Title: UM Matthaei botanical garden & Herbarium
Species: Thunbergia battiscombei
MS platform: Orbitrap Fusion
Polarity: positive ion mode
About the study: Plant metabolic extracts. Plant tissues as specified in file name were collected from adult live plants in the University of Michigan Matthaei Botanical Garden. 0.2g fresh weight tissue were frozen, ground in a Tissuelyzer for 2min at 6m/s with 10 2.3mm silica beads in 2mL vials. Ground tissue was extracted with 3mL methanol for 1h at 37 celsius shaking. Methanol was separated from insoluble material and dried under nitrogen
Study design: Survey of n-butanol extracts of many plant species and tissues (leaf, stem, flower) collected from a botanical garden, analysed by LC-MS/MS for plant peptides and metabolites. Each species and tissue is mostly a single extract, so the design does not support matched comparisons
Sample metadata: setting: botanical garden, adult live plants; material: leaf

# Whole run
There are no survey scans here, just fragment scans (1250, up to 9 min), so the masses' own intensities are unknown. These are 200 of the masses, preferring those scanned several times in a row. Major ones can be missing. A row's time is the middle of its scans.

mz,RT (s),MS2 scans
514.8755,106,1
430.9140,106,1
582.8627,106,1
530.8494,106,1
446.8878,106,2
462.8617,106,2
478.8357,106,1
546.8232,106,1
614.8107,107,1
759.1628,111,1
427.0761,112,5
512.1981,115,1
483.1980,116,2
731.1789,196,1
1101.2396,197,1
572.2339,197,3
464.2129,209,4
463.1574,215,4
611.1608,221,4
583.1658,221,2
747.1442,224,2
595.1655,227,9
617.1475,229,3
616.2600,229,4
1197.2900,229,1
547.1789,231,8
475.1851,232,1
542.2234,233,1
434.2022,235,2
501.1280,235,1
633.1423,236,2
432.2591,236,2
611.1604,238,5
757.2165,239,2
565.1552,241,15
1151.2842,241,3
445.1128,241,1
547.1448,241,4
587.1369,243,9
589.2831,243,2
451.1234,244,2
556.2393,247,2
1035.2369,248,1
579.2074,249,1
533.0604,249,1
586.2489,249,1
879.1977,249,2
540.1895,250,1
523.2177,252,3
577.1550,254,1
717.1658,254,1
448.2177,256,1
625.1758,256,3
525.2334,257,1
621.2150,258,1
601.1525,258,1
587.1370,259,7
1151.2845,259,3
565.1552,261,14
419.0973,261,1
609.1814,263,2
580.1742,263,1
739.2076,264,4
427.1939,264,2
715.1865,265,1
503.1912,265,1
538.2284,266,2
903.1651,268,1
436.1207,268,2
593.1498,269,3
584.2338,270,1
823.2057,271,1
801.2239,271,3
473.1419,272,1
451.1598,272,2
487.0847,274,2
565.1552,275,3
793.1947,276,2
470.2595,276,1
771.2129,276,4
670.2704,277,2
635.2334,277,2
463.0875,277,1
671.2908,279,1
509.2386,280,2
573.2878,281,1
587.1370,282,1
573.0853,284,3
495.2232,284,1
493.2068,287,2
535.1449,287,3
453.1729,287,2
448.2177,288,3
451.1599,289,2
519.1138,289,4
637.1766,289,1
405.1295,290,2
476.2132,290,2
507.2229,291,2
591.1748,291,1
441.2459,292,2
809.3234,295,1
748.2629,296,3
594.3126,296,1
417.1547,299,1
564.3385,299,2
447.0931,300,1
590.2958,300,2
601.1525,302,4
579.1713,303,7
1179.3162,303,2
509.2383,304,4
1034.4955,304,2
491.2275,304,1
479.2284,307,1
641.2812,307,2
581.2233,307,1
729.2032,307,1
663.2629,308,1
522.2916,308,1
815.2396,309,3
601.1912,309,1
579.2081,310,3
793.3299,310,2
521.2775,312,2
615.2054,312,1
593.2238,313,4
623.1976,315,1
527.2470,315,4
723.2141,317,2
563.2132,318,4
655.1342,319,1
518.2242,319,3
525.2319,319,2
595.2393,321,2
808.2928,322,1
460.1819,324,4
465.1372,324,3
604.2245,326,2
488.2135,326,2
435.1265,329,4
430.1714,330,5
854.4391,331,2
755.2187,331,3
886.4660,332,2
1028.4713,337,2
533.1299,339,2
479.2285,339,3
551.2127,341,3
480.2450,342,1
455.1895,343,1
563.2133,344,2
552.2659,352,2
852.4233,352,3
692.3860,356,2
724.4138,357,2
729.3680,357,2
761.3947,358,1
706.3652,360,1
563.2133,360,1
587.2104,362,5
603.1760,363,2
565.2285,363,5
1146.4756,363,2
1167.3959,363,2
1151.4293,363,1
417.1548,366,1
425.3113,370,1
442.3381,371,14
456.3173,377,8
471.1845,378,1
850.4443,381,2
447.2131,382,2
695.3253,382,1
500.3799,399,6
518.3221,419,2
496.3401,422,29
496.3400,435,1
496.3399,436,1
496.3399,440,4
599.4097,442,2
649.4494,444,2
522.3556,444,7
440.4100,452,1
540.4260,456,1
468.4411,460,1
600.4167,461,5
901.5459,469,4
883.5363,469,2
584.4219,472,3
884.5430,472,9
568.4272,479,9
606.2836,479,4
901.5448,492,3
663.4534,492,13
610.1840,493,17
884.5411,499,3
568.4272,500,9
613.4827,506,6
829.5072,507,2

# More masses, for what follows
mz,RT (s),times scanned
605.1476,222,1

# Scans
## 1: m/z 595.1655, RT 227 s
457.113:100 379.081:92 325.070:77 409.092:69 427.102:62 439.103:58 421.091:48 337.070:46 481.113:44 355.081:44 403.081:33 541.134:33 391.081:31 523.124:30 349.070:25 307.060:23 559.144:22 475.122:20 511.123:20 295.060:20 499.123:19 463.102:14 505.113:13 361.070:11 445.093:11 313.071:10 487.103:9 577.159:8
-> Vicenin 2, C27H30O15, [M+H]+, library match (level 2). SMILES O=c1cc(-c2ccc(O)cc2)oc2c(C3OC(CO)C(O)C(O)C3O)c(O)c(C3OC(CO)C(O)C(O)C3O)c(O)c12 Stereochemistry is not determined. Class: Phenylpropanoids and polyketides > Flavonoids.
Annotated peaks:
295.060: C17H11O5+
307.060: C18H11O5+
313.071: C17H13O6+
325.070: C18H13O6+
337.070: C19H13O6+
355.081: C19H15O7+
427.102: C22H19O9+
445.093: C25H17O8+
457.113: C23H21O10+
463.102: C25H19O9+
481.113: C25H21O10+
499.123: C25H23O11+
505.113: C27H21O10+
511.123: C26H23O11+
523.124: C27H23O11+
541.134: C27H25O12+ (loss of 3 H2O)
559.144: C27H27O13+ (loss of 2 H2O)

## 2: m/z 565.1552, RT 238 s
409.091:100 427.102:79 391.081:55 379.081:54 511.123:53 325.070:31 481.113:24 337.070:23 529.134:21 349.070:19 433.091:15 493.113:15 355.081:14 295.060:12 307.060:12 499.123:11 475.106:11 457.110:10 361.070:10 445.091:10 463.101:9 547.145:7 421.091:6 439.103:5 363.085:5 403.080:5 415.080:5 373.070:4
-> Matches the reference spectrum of Isoschaftoside. Formula C26H28O14, ion [M+H]+, structure OC1C(O)COC(c2c(O)c(C3OC(CO)C(O)C(O)C3O)c3oc(-c4ccc(O)cc4)cc(=O)c3c2O)C1O. Ambiguous: Schaftoside (O=c1cc(-c2ccc(O)cc2)oc2c(C3OCC(O)C(O)C3O)c(O)c(C3OC(CO)C(O)C(O)C3O)c(O)c12) fits too.
Annotated peaks:
295.060: C17H11O5+
307.060: C18H11O5+
325.070: C18H13O6+
337.070: C19H13O6+
355.081: C19H15O7+
403.080: C23H15O7+
415.080: C24H15O7+
421.091: C23H17O8+
427.102: C22H19O9+
433.091: C24H17O8+
439.103: C23H19O9+
445.091: C25H17O8+
463.101: C25H19O9+
481.113: C25H21O10+
493.113: C26H21O10+
499.123: C25H23O11+
511.123: C26H23O11+ (loss of 3 H2O)
529.134: C26H25O12+ (loss of 2 H2O)

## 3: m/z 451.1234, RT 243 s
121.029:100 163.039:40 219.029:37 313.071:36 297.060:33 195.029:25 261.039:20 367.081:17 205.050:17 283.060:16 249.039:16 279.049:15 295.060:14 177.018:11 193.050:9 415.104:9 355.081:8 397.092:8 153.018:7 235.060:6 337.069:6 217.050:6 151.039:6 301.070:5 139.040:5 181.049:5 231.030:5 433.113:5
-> Tentatively 6C-glucosyl-2-hydroxynaringenin, O=C(CC(=O)c1c(O)cc(O)c(C2OC(CO)C(O)C(O)C2O)c1O)c1ccc(O)cc1 (C21H22O11, [M+H]+). (p = 0.56).
Possible structures for C21H22O11 [M+H]+ (probability):
6C-glucosyl-2-hydroxynaringenin, O=C(CC(=O)c1c(O)cc(O)c(C2OC(CO)C(O)C(O)C2O)c1O)c1ccc(O)cc1, p=0.56
O=C1CC(O)(c2ccc(O)cc2)Oc2c1c(O)cc(O)c2C1OC(CO)C(O)C(O)C1O, p=0.05
something else, p=0.39
Annotated peaks:
121.029: C7H5O2+
139.040: C7H7O3+
151.039: C8H7O3+
153.018: C7H5O4+
163.039: C9H7O3+
177.018: C9H5O4+
181.049: C9H9O4+
193.050: C10H9O4+
195.029: C9H7O5+
205.050: C11H9O4+
217.050: C12H9O4+
219.029: C11H7O5+
231.030: C12H7O5+
235.060: C12H11O5+
249.039: C12H9O6+
261.039: C13H9O6+
279.049: C13H11O7+
283.060: C16H11O5+
297.060: C13H13O8+
313.071: C17H13O6+
355.081: C19H15O7+
367.081: C20H15O7+
397.092: C21H17O8+ (loss of 3 H2O)
433.113: C21H21O10+ (loss of H2O)

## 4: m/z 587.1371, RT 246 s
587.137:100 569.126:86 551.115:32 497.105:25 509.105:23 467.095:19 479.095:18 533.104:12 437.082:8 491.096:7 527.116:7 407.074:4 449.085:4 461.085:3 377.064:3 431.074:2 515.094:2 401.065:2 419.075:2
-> Comes out with scan 2, and the two masses fit one molecule, C26H28O14, as [M+H]+ there and [M+Na]+ here. Without that clue: Level 3: C26H28O14 | [M+Na]+ | Schaftoside or isomer | O=c1cc(-c2ccc(O)cc2)oc2c(C3OCC(O)C(O)C3O)c(O)c(C3OC(CO)C(O)C(O)C3O)c(O)c12 The isomer Isoschaftoside (O=c1cc(-c2ccc(O)cc2)oc2c(C3OC(CO)C(O)C(O)C3O)c(O)c(C3OCC(O)C(O)C3O)c(O)c12) fits about as well. (Phenylpropanoids and polyketides / Flavonoids).
Annotated peaks:
377.064: C19H14NaO7+
401.065: C23H13O7+
407.074: C20H16NaO8+
449.085: C22H18NaO9+
467.095: C22H20NaO10+
479.095: C23H20NaO10+
497.105: C23H22NaO11+ (loss of C3H6O3)
509.105: C24H22NaO11+ (loss of C2H6O3)
527.116: C24H24NaO12+ (loss of C2H4O2)
569.126: C26H26NaO13+ (loss of H2O)
587.137: C26H28NaO14+ precursor

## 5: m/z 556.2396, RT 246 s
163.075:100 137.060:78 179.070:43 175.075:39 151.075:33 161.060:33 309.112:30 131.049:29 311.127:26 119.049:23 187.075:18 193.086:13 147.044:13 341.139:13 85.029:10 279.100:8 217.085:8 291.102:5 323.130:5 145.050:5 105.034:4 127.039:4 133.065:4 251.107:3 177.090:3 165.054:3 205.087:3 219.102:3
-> [M+NH4]+ of C26H34O12; a weak lead is COc1cc(C(OC2OC(CO)C(O)C(O)C2O)C(CO)Oc2ccc(C=CCO)cc2OC)ccc1O or something close to it. (p = 0.53).
Annotated peaks:
85.029: C4H5O2+
119.049: C8H7O+
131.049: C9H7O+
137.060: C8H9O2+
145.050: C6H9O4+
147.044: C9H7O2+
151.075: C9H11O2+
161.060: C10H9O2+
163.075: C10H11O2+
175.075: C11H11O2+
179.070: C10H11O3+
187.075: C12H11O2+
193.086: C11H13O3+
217.085: C13H13O3+
291.102: C19H15O3+

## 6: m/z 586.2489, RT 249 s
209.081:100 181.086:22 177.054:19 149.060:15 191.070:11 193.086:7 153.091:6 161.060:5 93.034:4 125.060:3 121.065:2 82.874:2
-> [M+NH4]+ of C27H36O13; a weak lead is Citrusin B, COc1cc(C(O)C(CO)Oc2c(OC)cc(C=CCO)cc2OC)ccc1OC1OC(CO)C(O)C(O)C1O or something close to it. (p = 0.52).
Possible structures for C27H36O13 [M+NH4]+ (probability):
Citrusin B, COc1cc(C(O)C(CO)Oc2c(OC)cc(C=CCO)cc2OC)ccc1OC1OC(CO)C(O)C(O)C1O, p=0.30
Guaiacylglycerol beta-sinapyl ether 7-O-glucoside, COc1cc(C(OC2OC(CO)C(O)C(O)C2O)C(CO)Oc2c(OC)cc(C=CCO)cc2OC)ccc1O, p=0.11
COc1cc(C(O)C(CO)Oc2c(OC)cc(C=CCOC3OC(CO)C(O)C(O)C3O)cc2OC)ccc1O, p=0.03
something else, p=0.56
Annotated peaks:
149.060: C9H9O2+
153.091: C9H13O2+
161.060: C10H9O2+
177.054: C10H9O3+
181.086: C10H13O3+
191.070: C11H11O3+
193.086: C11H13O3+
209.081: C11H13O4+

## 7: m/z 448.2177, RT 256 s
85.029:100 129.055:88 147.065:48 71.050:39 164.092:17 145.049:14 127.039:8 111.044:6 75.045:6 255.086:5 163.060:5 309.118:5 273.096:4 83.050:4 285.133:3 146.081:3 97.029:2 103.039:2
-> [M+NH4]+ of C20H30O10; a weak lead is CC1OC(OC2C(O)C(CO)OC(OCCc3ccccc3)C2O)C(O)C(O)C1O or something close to it. (p = 0.52). Class: Organooxygen compounds.
Annotated peaks:
71.050: C4H7O+
75.045: C3H7O2+
85.029: C4H5O2+
111.044: C6H7O2+
127.039: C6H7O3+
129.055: C6H9O3+
145.049: C6H9O4+
147.065: C6H11O4+
163.060: C6H11O5+
164.092: C6H14NO4+
255.086: C12H15O6+
309.118: C12H21O9+

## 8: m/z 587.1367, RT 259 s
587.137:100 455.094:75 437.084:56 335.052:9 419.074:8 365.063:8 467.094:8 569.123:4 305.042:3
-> [M+Na]+ of C26H28O14. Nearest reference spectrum Isovitexin 2''-O-arabinoside, C1(O)C(O)COC(OC2C(c3c(O)cc4oc(-c5ccc(O)cc5)cc(=O)c4c3O)OC(CO)C(O)C2O)C1O; the fit is partial, so an isomer is as likely.
Annotated peaks:
305.042: C16H10NaO5+
335.052: C17H12NaO6+
365.063: C18H14NaO7+
419.074: C21H16NaO8+
437.084: C21H18NaO9+
455.094: C21H20NaO10+
467.094: C22H20NaO10+
587.137: C26H28NaO14+ precursor

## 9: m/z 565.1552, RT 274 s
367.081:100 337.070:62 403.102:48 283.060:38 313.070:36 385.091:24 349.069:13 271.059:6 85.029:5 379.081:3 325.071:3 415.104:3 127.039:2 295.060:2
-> [M+H]+ of C26H28O14; a weak lead is O=c1cc(-c2ccc(O)cc2)oc2cc(OC3OC(CO)C(O)C(O)C3O)c(C3OCC(O)C(O)C3O)c(O)c12 or something close to it. (p = 0.52).
Annotated peaks:
85.029: C4H5O2+
283.060: C16H11O5+
313.070: C17H13O6+
337.070: C19H13O6+
367.081: C20H15O7+
385.091: C20H17O8+
403.102: C20H19O9+

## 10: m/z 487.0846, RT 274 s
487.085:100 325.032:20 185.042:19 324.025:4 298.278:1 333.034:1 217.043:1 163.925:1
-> [M+Na]+ of C21H20O12; a weak lead is Hyperoside, O=c1c(OC2OC(CO)C(O)C(O)C2O)c(-c2ccc(O)c(O)c2)oc2cc(O)cc(O)c12 or something close to it. (p = 0.65). Class: Flavonoids.
Annotated peaks:
185.042: C6H10NaO5+
324.025: C15H9NaO7+•
325.032: C15H10NaO7+
487.085: C21H20NaO12+ precursor

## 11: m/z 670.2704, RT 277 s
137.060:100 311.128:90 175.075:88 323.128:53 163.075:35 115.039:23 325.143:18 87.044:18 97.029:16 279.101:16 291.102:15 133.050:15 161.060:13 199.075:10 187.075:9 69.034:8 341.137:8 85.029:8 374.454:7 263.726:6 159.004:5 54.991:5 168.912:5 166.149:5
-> [M+NH4]+ of C31H40O15; a weak lead is COc1cc(C2Oc3c(OC)cc(C=CCOC4OC(CO)C(O)C(O)C4OC4OCC(O)(CO)C4O)cc3C2CO)ccc1O or something close to it. (p = 0.52). Class: 2-arylbenzofuran flavonoids.
Annotated peaks:
69.034: C4H5O+
85.029: C4H5O2+
87.044: C4H7O2+
97.029: C5H5O2+
115.039: C5H7O3+
133.050: C5H9O4+
137.060: C8H9O2+
161.060: C10H9O2+
163.075: C10H11O2+
175.075: C11H11O2+
187.075: C12H11O2+
199.075: C13H11O2+
279.101: C18H15O3+
291.102: C19H15O3+
311.128: C19H19O4+
323.128: C20H19O4+
325.143: C20H21O4+
341.137: C20H21O5+

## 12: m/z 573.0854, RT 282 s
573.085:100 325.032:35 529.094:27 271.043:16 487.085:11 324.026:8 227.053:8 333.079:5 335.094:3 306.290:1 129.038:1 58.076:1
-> [M+Na]+ of C24H22O15. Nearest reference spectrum Quercetin 3-O-malonylglucoside, C(C(=O)O)C(=O)OCC1OC(Oc2c(-c3ccc(O)c(O)c3)oc3cc(O)cc(O)c3c2=O)C(O)C(O)C1O; the fit is partial, so an isomer is as likely.
Annotated peaks:
227.053: C8H12NaO6+
271.043: C9H12NaO8+
325.032: C15H10NaO7+
487.085: C21H20NaO12+ (loss of C3H2O3)
529.094: C23H22NaO13+ (loss of CO2)
573.085: C24H22NaO15+ precursor

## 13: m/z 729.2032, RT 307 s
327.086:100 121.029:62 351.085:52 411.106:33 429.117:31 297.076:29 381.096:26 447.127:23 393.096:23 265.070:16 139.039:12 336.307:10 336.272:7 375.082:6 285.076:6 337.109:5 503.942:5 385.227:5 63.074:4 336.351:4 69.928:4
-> [M+H]+ of C35H36O17; a weak lead is COc1cc2oc(-c3ccc(O)cc3)cc(=O)c2c(O)c1C1OC(CO)C(O)C(O)C1OC1OC(COC(=O)c2ccc(O)cc2)C(O)C(O)C1O or something close to it. (p = 0.69). Class: Flavonoids.
Annotated peaks:
121.029: C7H5O2+
139.039: C7H7O3+
265.070: C13H13O6+
285.076: C16H13O5+
297.076: C17H13O5+
327.086: C18H15O6+
381.096: C21H17O7+
393.096: C22H17O7+
429.117: C22H21O9+
447.127: C22H23O10+

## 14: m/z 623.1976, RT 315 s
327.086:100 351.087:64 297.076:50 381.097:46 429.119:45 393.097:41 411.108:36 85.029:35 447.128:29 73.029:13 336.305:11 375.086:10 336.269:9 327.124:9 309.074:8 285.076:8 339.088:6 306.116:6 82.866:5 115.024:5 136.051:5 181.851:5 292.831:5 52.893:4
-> [M+H]+ of C29H34O15; a weak lead is COc1ccc(-c2cc(=O)c3c(O)c(C4OC(CO)C(O)C(O)C4OC4OC(CO)C(O)C(O)C4O)c(OC)cc3o2)cc1 or something close to it. (p = 0.53). Class: Flavonoids.
Annotated peaks:
73.029: C3H5O2+
85.029: C4H5O2+
285.076: C16H13O5+
297.076: C17H13O5+
327.086: C18H15O6+
327.124: C19H19O5+
351.087: C20H15O6+
381.097: C21H17O7+
411.108: C22H19O8+
429.119: C22H21O9+
447.128: C22H23O10+

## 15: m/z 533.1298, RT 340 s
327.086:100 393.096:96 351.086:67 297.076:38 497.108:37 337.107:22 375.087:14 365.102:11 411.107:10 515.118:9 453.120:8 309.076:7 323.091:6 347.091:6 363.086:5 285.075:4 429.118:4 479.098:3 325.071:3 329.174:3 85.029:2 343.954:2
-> [M+H]+ of C25H24O13; a weak lead is COc1ccc(-c2cc(=O)c3c(O)c(C4OC(COC(=O)CC(=O)O)C(O)C(O)C4O)c(O)cc3o2)cc1 or something close to it. (p = 0.52).
Annotated peaks:
285.075: C16H13O5+
297.076: C17H13O5+
309.076: C18H13O5+
323.091: C19H15O5+
327.086: C18H15O6+
337.107: C20H17O5+
347.091: C21H15O5+
351.086: C20H15O6+
363.086: C21H15O6+
365.102: C21H17O6+
375.087: C22H15O6+
393.096: C22H17O7+
411.107: C22H19O8+
429.118: C22H21O9+
497.108: C25H21O11+ (loss of 2 H2O)
515.118: C25H23O12+ (loss of H2O)

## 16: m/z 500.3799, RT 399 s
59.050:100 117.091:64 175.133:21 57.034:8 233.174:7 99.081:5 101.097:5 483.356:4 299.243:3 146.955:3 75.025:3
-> Likely PPG (8), CC(O)COC(C)COC(C)COC(C)COC(C)COC(C)COC(C)COC(C)CO (C24H50O9, [M+NH4]+). (p = 0.72). Class: Organooxygen compounds.
Possible structures for C24H50O9 [M+NH4]+ (probability):
PPG (8), CC(O)COC(C)COC(C)COC(C)COC(C)COC(C)COC(C)COC(C)CO, p=0.72
CC(O)COC(C)COC(C)COC(C)COCC(C)OCC(C)OCC(C)OCC(C)O, p=0.06
something else, p=0.22
Annotated peaks:
57.034: C3H5O+
59.050: C3H7O+
99.081: C6H11O+
101.097: C6H13O+
117.091: C6H13O2+
175.133: C9H19O3+
233.174: C12H25O4+

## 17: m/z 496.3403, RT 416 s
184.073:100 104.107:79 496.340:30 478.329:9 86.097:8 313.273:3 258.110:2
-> LPC 16:0, C24H50NO7P, [M+H]+; lysophosphatidylcholine by its class-specific fragments. Branching and the place of the chain on the backbone are not determined.
Annotated peaks:
86.097: C5H12N+
104.107: C5H14NO+
184.073: C5H15NO4P+
478.329: C24H49NO6P+ (loss of H2O)
496.340: C24H51NO7P+ precursor

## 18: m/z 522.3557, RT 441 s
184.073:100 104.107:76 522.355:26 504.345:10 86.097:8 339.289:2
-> LPC 18:1, C26H52NO7P, [M+H]+; lysophosphatidylcholine by its class-specific fragments.
Annotated peaks:
86.097: C5H12N+
104.107: C5H14NO+
184.073: C5H15NO4P+
504.345: C26H51NO6P+ (loss of H2O)
522.355: C26H53NO7P+ precursor

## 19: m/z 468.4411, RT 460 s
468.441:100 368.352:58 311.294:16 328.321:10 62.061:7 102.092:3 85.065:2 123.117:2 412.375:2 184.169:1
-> Likely CCCCCCCCCCCCCCCCCC(=O)OCCN1C(C)(C)CC(O)CC1(C)C or a close isomer (C29H57NO3, [M+H]+). (p = 0.71). Class: Fatty Acyls.
Annotated peaks:
62.061: C2H8NO+
102.092: C5H12NO+
311.294: C20H39O2+
328.321: C20H42NO2+
368.352: C23H46NO2+
468.441: C29H58NO3+ precursor

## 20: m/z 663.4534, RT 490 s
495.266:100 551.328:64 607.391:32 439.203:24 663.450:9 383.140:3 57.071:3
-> [M+H]+ of Tris(2,4-di-tert-butylphenyl)phosphate (C42H63O4P); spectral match. CC(C)(C)c1ccc(OP(=O)(Oc2ccc(C(C)(C)C)cc2C(C)(C)C)Oc2ccc(C(C)(C)C)cc2C(C)(C)C)c(C(C)(C)C)c1. Compound class: Organic phosphoric acids and derivatives.
Annotated peaks:
383.140: C22H24O4P+
439.203: C26H32O4P+
495.266: C30H40O4P+
551.328: C34H48O4P+
607.391: C38H56O4P+ (loss of C4H8)
663.450: C42H64O4P+ precursor

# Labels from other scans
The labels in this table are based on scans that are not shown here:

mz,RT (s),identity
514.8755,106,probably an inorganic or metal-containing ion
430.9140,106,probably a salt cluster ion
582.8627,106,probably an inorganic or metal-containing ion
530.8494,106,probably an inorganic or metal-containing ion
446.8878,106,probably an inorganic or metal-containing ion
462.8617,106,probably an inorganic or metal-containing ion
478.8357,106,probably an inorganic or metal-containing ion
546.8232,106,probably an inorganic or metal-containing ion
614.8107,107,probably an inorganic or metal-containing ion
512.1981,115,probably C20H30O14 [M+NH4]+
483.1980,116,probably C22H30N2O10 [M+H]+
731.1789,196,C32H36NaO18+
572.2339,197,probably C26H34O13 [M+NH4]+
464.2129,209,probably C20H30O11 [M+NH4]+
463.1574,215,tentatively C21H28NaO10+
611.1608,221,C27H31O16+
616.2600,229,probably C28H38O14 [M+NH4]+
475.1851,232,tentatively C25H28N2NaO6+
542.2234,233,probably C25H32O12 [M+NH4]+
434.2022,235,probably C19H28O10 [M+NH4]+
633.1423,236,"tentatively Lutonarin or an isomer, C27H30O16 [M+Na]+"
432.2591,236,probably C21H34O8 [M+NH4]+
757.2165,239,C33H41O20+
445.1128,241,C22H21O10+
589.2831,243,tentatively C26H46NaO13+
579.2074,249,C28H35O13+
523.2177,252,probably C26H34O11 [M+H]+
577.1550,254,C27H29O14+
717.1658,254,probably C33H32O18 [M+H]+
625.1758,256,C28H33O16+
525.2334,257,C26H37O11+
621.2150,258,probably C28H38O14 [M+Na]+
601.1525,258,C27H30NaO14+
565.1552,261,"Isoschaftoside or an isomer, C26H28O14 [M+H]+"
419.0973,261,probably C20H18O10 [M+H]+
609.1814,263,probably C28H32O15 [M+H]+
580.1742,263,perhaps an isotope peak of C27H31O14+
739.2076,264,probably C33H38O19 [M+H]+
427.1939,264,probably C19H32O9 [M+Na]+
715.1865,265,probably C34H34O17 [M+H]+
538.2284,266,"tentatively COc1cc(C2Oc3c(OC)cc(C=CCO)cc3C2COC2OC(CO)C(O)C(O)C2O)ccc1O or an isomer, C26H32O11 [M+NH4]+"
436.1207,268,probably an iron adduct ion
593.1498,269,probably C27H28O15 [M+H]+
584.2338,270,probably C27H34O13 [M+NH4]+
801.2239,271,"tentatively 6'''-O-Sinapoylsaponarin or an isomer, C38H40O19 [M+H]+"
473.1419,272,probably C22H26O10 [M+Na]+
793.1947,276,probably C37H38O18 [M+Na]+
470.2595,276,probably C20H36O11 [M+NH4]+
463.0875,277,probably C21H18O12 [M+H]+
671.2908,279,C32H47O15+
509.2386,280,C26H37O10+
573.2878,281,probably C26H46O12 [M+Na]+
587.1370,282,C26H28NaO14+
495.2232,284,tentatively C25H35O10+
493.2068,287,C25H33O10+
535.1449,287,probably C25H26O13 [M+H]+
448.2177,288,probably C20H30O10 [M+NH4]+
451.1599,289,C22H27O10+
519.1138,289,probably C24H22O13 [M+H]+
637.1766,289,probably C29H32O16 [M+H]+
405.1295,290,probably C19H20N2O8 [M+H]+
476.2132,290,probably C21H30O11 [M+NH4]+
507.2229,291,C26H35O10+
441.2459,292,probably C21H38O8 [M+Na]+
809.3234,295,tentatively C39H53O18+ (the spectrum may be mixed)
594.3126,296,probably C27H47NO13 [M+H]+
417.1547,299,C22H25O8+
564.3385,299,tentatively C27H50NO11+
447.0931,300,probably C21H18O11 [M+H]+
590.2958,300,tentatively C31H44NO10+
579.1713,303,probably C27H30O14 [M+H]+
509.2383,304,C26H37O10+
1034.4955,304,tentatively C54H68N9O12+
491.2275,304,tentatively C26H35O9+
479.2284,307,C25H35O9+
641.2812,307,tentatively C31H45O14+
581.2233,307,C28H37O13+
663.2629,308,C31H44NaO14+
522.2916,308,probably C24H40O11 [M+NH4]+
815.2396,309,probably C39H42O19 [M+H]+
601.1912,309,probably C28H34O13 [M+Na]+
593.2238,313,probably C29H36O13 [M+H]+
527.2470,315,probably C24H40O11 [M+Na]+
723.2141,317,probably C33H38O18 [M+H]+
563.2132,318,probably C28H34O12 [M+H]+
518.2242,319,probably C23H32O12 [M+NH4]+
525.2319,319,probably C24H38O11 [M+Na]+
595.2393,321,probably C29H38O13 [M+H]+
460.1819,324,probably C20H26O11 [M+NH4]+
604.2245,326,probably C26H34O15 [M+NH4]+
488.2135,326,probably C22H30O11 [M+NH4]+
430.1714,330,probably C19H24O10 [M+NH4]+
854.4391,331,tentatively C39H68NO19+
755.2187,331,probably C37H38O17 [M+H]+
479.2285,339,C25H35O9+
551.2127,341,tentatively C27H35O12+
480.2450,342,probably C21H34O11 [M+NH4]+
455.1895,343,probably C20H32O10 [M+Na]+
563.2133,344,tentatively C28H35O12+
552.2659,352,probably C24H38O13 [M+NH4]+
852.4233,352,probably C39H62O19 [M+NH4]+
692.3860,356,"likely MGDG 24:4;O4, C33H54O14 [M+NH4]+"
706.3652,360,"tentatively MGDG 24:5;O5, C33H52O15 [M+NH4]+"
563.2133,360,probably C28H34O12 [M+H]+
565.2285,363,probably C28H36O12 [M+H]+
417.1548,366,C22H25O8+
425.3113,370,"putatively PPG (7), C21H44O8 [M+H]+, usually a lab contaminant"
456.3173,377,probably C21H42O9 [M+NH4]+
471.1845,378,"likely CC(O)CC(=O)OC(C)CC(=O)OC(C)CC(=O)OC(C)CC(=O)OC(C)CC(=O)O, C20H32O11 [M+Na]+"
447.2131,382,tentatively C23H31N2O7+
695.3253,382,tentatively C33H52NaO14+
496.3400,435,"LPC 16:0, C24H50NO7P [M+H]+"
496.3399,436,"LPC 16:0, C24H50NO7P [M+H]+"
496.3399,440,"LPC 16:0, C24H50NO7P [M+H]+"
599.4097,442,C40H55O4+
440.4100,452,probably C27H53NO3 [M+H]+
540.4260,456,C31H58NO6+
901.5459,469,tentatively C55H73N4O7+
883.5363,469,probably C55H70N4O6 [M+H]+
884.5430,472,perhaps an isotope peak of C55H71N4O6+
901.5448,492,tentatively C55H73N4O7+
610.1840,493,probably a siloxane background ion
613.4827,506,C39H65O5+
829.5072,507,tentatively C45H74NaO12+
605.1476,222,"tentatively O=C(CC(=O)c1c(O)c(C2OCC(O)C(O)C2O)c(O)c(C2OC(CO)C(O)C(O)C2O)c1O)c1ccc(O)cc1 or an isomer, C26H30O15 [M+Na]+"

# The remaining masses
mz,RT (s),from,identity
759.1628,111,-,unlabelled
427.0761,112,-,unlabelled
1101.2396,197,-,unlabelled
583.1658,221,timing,probably [M+H]+ of the molecule that gives 605.1476 (C26H30O15)
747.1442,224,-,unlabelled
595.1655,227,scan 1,"putatively Vicenin 2, C27H30O15 [M+H]+"
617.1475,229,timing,probably [M+Na]+ of the molecule that gives 595.1655 (putatively Vicenin 2)
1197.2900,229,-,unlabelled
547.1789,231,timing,probably [M+Na]+ of the molecule that gives 542.2234 (C25H32O12)
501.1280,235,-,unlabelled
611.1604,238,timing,probably [M+H]+ of the molecule that gives 633.1423 (tentatively Lutonarin or an isomer)
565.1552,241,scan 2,"putatively Isoschaftoside or an isomer, C26H28O14 [M+H]+"
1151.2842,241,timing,probably [2M+Na]+ of the molecule that gives 565.1552 (putatively Isoschaftoside or an isomer)
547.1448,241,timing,probably [M+H-H2O]+ of the molecule that gives 565.1552 (putatively Isoschaftoside or an isomer)
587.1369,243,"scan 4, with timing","tentatively Schaftoside or an isomer, C26H28O14 [M+Na]+, though it may just be [M+Na]+ of the molecule that gives 565.1552 (putatively Isoschaftoside or an isomer)"
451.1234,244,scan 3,"tentatively 6C-glucosyl-2-hydroxynaringenin, C21H22O11 [M+H]+"
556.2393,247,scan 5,"tentatively COc1cc(C(OC2OC(CO)C(O)C(O)C2O)C(CO)Oc2ccc(C=CCO)cc2OC)ccc1O or an isomer, C26H34O12 [M+NH4]+"
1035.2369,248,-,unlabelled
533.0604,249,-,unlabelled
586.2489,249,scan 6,"tentatively Citrusin B or an isomer, C27H36O13 [M+NH4]+"
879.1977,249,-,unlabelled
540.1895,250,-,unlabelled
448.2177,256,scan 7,"tentatively CC1OC(OC2C(O)C(CO)OC(OCCc3ccccc3)C2O)C(O)C(O)C1O or an isomer, C20H30O10 [M+NH4]+"
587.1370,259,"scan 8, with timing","tentatively Isovitexin 2''-O-arabinoside or an isomer, C26H28O14 [M+Na]+, though it may just be [M+Na]+ of the molecule that gives 565.1552 (Isoschaftoside or an isomer)"
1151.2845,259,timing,probably [2M+Na]+ of the molecule that gives 565.1552 (Isoschaftoside or an isomer)
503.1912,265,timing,probably [M+H-H2O]+ of the molecule that gives 538.2284 (C26H32O11)
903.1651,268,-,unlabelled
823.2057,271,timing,probably [M+Na]+ of the molecule that gives 801.2239 (tentatively 6'''-O-Sinapoylsaponarin or an isomer)
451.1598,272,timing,probably [M+H]+ of the molecule that gives 473.1419 (C22H26O10)
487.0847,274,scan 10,"tentatively Hyperoside or an isomer, C21H20O12 [M+Na]+"
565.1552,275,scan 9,"tentatively O=c1cc(-c2ccc(O)cc2)oc2cc(OC3OC(CO)C(O)C(O)C3O)c(C3OCC(O)C(O)C3O)c(O)c12 or an isomer, C26H28O14 [M+H]+"
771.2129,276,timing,probably [M+H]+ of the molecule that gives 793.1947 (C37H38O18)
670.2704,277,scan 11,"tentatively COc1cc(C2Oc3c(OC)cc(C=CCOC4OC(CO)C(O)C(O)C4OC4OCC(O)(CO)C4O)cc3C2CO)ccc1O or an isomer, C31H40O15 [M+NH4]+"
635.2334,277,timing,probably [M+H-H2O]+ of the molecule that gives 670.2704 (C31H40O15)
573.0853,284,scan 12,"tentatively Quercetin 3-O-malonylglucoside or an isomer, C24H22O15 [M+Na]+"
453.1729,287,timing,probably [M+Na]+ of the molecule that gives 448.2177 (C20H30O10)
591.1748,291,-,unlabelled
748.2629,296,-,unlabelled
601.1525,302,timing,probably [M+Na]+ of the molecule that gives 579.1713 (C27H30O14)
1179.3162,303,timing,probably [2M+Na]+ of the molecule that gives 579.1713 (C27H30O14)
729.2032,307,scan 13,"tentatively COc1cc2oc(-c3ccc(O)cc3)cc(=O)c2c(O)c1C1OC(CO)C(O)C(O)C1OC1OC(COC(=O)c2ccc(O)cc2)C(O)C(O)C1O or an isomer, C35H36O17 [M+H]+"
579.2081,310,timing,probably [M+H]+ of the molecule that gives 601.1912 (C28H34O13)
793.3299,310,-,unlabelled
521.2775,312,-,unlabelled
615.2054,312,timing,probably [M+Na]+ of the molecule that gives 593.2238 (C29H36O13)
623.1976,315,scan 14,"tentatively COc1ccc(-c2cc(=O)c3c(O)c(C4OC(CO)C(O)C(O)C4OC4OC(CO)C(O)C(O)C4O)c(OC)cc3o2)cc1 or an isomer, C29H34O15 [M+H]+"
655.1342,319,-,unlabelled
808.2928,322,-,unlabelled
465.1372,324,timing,probably [M+Na]+ of the molecule that gives 460.1819 (C20H26O11)
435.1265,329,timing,probably [M+Na]+ of the molecule that gives 430.1714 (C19H24O10)
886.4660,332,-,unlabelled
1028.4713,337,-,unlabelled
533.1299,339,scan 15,"tentatively COc1ccc(-c2cc(=O)c3c(O)c(C4OC(COC(=O)CC(=O)O)C(O)C(O)C4O)c(O)cc3o2)cc1 or an isomer, C25H24O13 [M+H]+"
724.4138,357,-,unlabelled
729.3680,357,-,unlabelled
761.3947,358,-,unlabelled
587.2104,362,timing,probably [M+Na]+ of the molecule that gives 565.2285 (C28H36O12)
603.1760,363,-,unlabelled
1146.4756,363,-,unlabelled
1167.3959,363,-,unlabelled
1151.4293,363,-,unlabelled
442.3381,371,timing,"probably [M+NH4]+ of the molecule that gives 425.3113 (putatively PPG (7)), usually a lab contaminant"
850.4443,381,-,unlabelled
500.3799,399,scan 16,"likely PPG (8), C24H50O9 [M+NH4]+, usually a lab contaminant"
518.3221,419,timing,probably [M+Na]+ of the molecule that gives 496.3401 (LPC 16:0)
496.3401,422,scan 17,"LPC 16:0, C24H50NO7P [M+H]+"
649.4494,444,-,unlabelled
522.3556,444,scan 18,"LPC 18:1, C26H52NO7P [M+H]+"
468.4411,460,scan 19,"likely CCCCCCCCCCCCCCCCCC(=O)OCCN1C(C)(C)CC(O)CC1(C)C or an isomer, C29H57NO3 [M+H]+, usually a lab contaminant"
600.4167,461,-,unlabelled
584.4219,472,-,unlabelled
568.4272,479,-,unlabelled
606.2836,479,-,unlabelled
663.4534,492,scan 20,"putatively Tris(2,4-di-tert-butylphenyl)phosphate, C42H63O4P [M+H]+, usually a lab contaminant"
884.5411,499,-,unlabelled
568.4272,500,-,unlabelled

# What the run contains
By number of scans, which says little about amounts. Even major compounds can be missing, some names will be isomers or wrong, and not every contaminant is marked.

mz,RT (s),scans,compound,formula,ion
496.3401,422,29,LPC 16:0,C24H50NO7P,[M+H]+
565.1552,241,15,putatively Isoschaftoside or an isomer,C26H28O14,[M+H]+
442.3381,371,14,"putatively PPG (7), usually a lab contaminant",C21H44O8,probably [M+NH4]+
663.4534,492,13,"putatively Tris(2,4-di-tert-butylphenyl)phosphate, usually a lab contaminant",C42H63O4P,[M+H]+
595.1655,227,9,putatively Vicenin 2,C27H30O15,[M+H]+
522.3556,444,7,LPC 18:1,C26H52NO7P,[M+H]+
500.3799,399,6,"likely PPG (8), usually a lab contaminant",C24H50O9,[M+NH4]+
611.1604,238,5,tentatively Lutonarin or an isomer,C27H30O16,probably [M+H]+
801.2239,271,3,tentatively 6'''-O-Sinapoylsaponarin or an isomer,C38H40O19,[M+H]+
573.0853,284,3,tentatively Quercetin 3-O-malonylglucoside or an isomer,C24H22O15,[M+Na]+
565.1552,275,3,tentatively O=c1cc(-c2ccc(O)cc2)oc2cc(OC3OC(CO)C(O)C(O)C3O)c(C3OCC(O)C(O)C3O)c(O)c12 or an isomer,C26H28O14,[M+H]+
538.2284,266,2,tentatively COc1cc(C2Oc3c(OC)cc(C=CCO)cc3C2COC2OC(CO)C(O)C(O)C2O)ccc1O or an isomer,C26H32O11,[M+NH4]+
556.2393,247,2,tentatively COc1cc(C(OC2OC(CO)C(O)C(O)C2O)C(CO)Oc2ccc(C=CCO)cc2OC)ccc1O or an isomer,C26H34O12,[M+NH4]+
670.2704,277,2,tentatively COc1cc(C2Oc3c(OC)cc(C=CCOC4OC(CO)C(O)C(O)C4OC4OCC(O)(CO)C4O)cc3C2CO)ccc1O or an isomer,C31H40O15,[M+NH4]+
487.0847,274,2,tentatively Hyperoside or an isomer,C21H20O12,[M+Na]+
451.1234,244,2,tentatively 6C-glucosyl-2-hydroxynaringenin,C21H22O11,[M+H]+
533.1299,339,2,tentatively COc1ccc(-c2cc(=O)c3c(O)c(C4OC(COC(=O)CC(=O)O)C(O)C(O)C4O)c(O)cc3o2)cc1 or an isomer,C25H24O13,[M+H]+
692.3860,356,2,likely MGDG 24:4;O4,C33H54O14,[M+NH4]+
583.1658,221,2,tentatively O=C(CC(=O)c1c(O)c(C2OCC(O)C(O)C2O)c(O)c(C2OC(CO)C(O)C(O)C2O)c1O)c1ccc(O)cc1 or an isomer,C26H30O15,probably [M+H]+
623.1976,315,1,tentatively COc1ccc(-c2cc(=O)c3c(O)c(C4OC(CO)C(O)C(O)C4OC4OC(CO)C(O)C(O)C4O)c(OC)cc3o2)cc1 or an isomer,C29H34O15,[M+H]+
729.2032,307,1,tentatively COc1cc2oc(-c3ccc(O)cc3)cc(=O)c2c(O)c1C1OC(CO)C(O)C(O)C1OC1OC(COC(=O)c2ccc(O)cc2)C(O)C(O)C1O or an isomer,C35H36O17,[M+H]+
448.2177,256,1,tentatively CC1OC(OC2C(O)C(CO)OC(OCCc3ccccc3)C2O)C(O)C(O)C1O or an isomer,C20H30O10,[M+NH4]+
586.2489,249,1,tentatively Citrusin B or an isomer,C27H36O13,[M+NH4]+
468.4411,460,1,"likely CCCCCCCCCCCCCCCCCC(=O)OCCN1C(C)(C)CC(O)CC1(C)C or an isomer, usually a lab contaminant",C29H57NO3,[M+H]+
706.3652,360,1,tentatively MGDG 24:5;O5,C33H52O15,[M+NH4]+
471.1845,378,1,likely CC(O)CC(=O)OC(C)CC(=O)OC(C)CC(=O)OC(C)CC(=O)OC(C)CC(=O)O,C20H32O11,[M+Na]+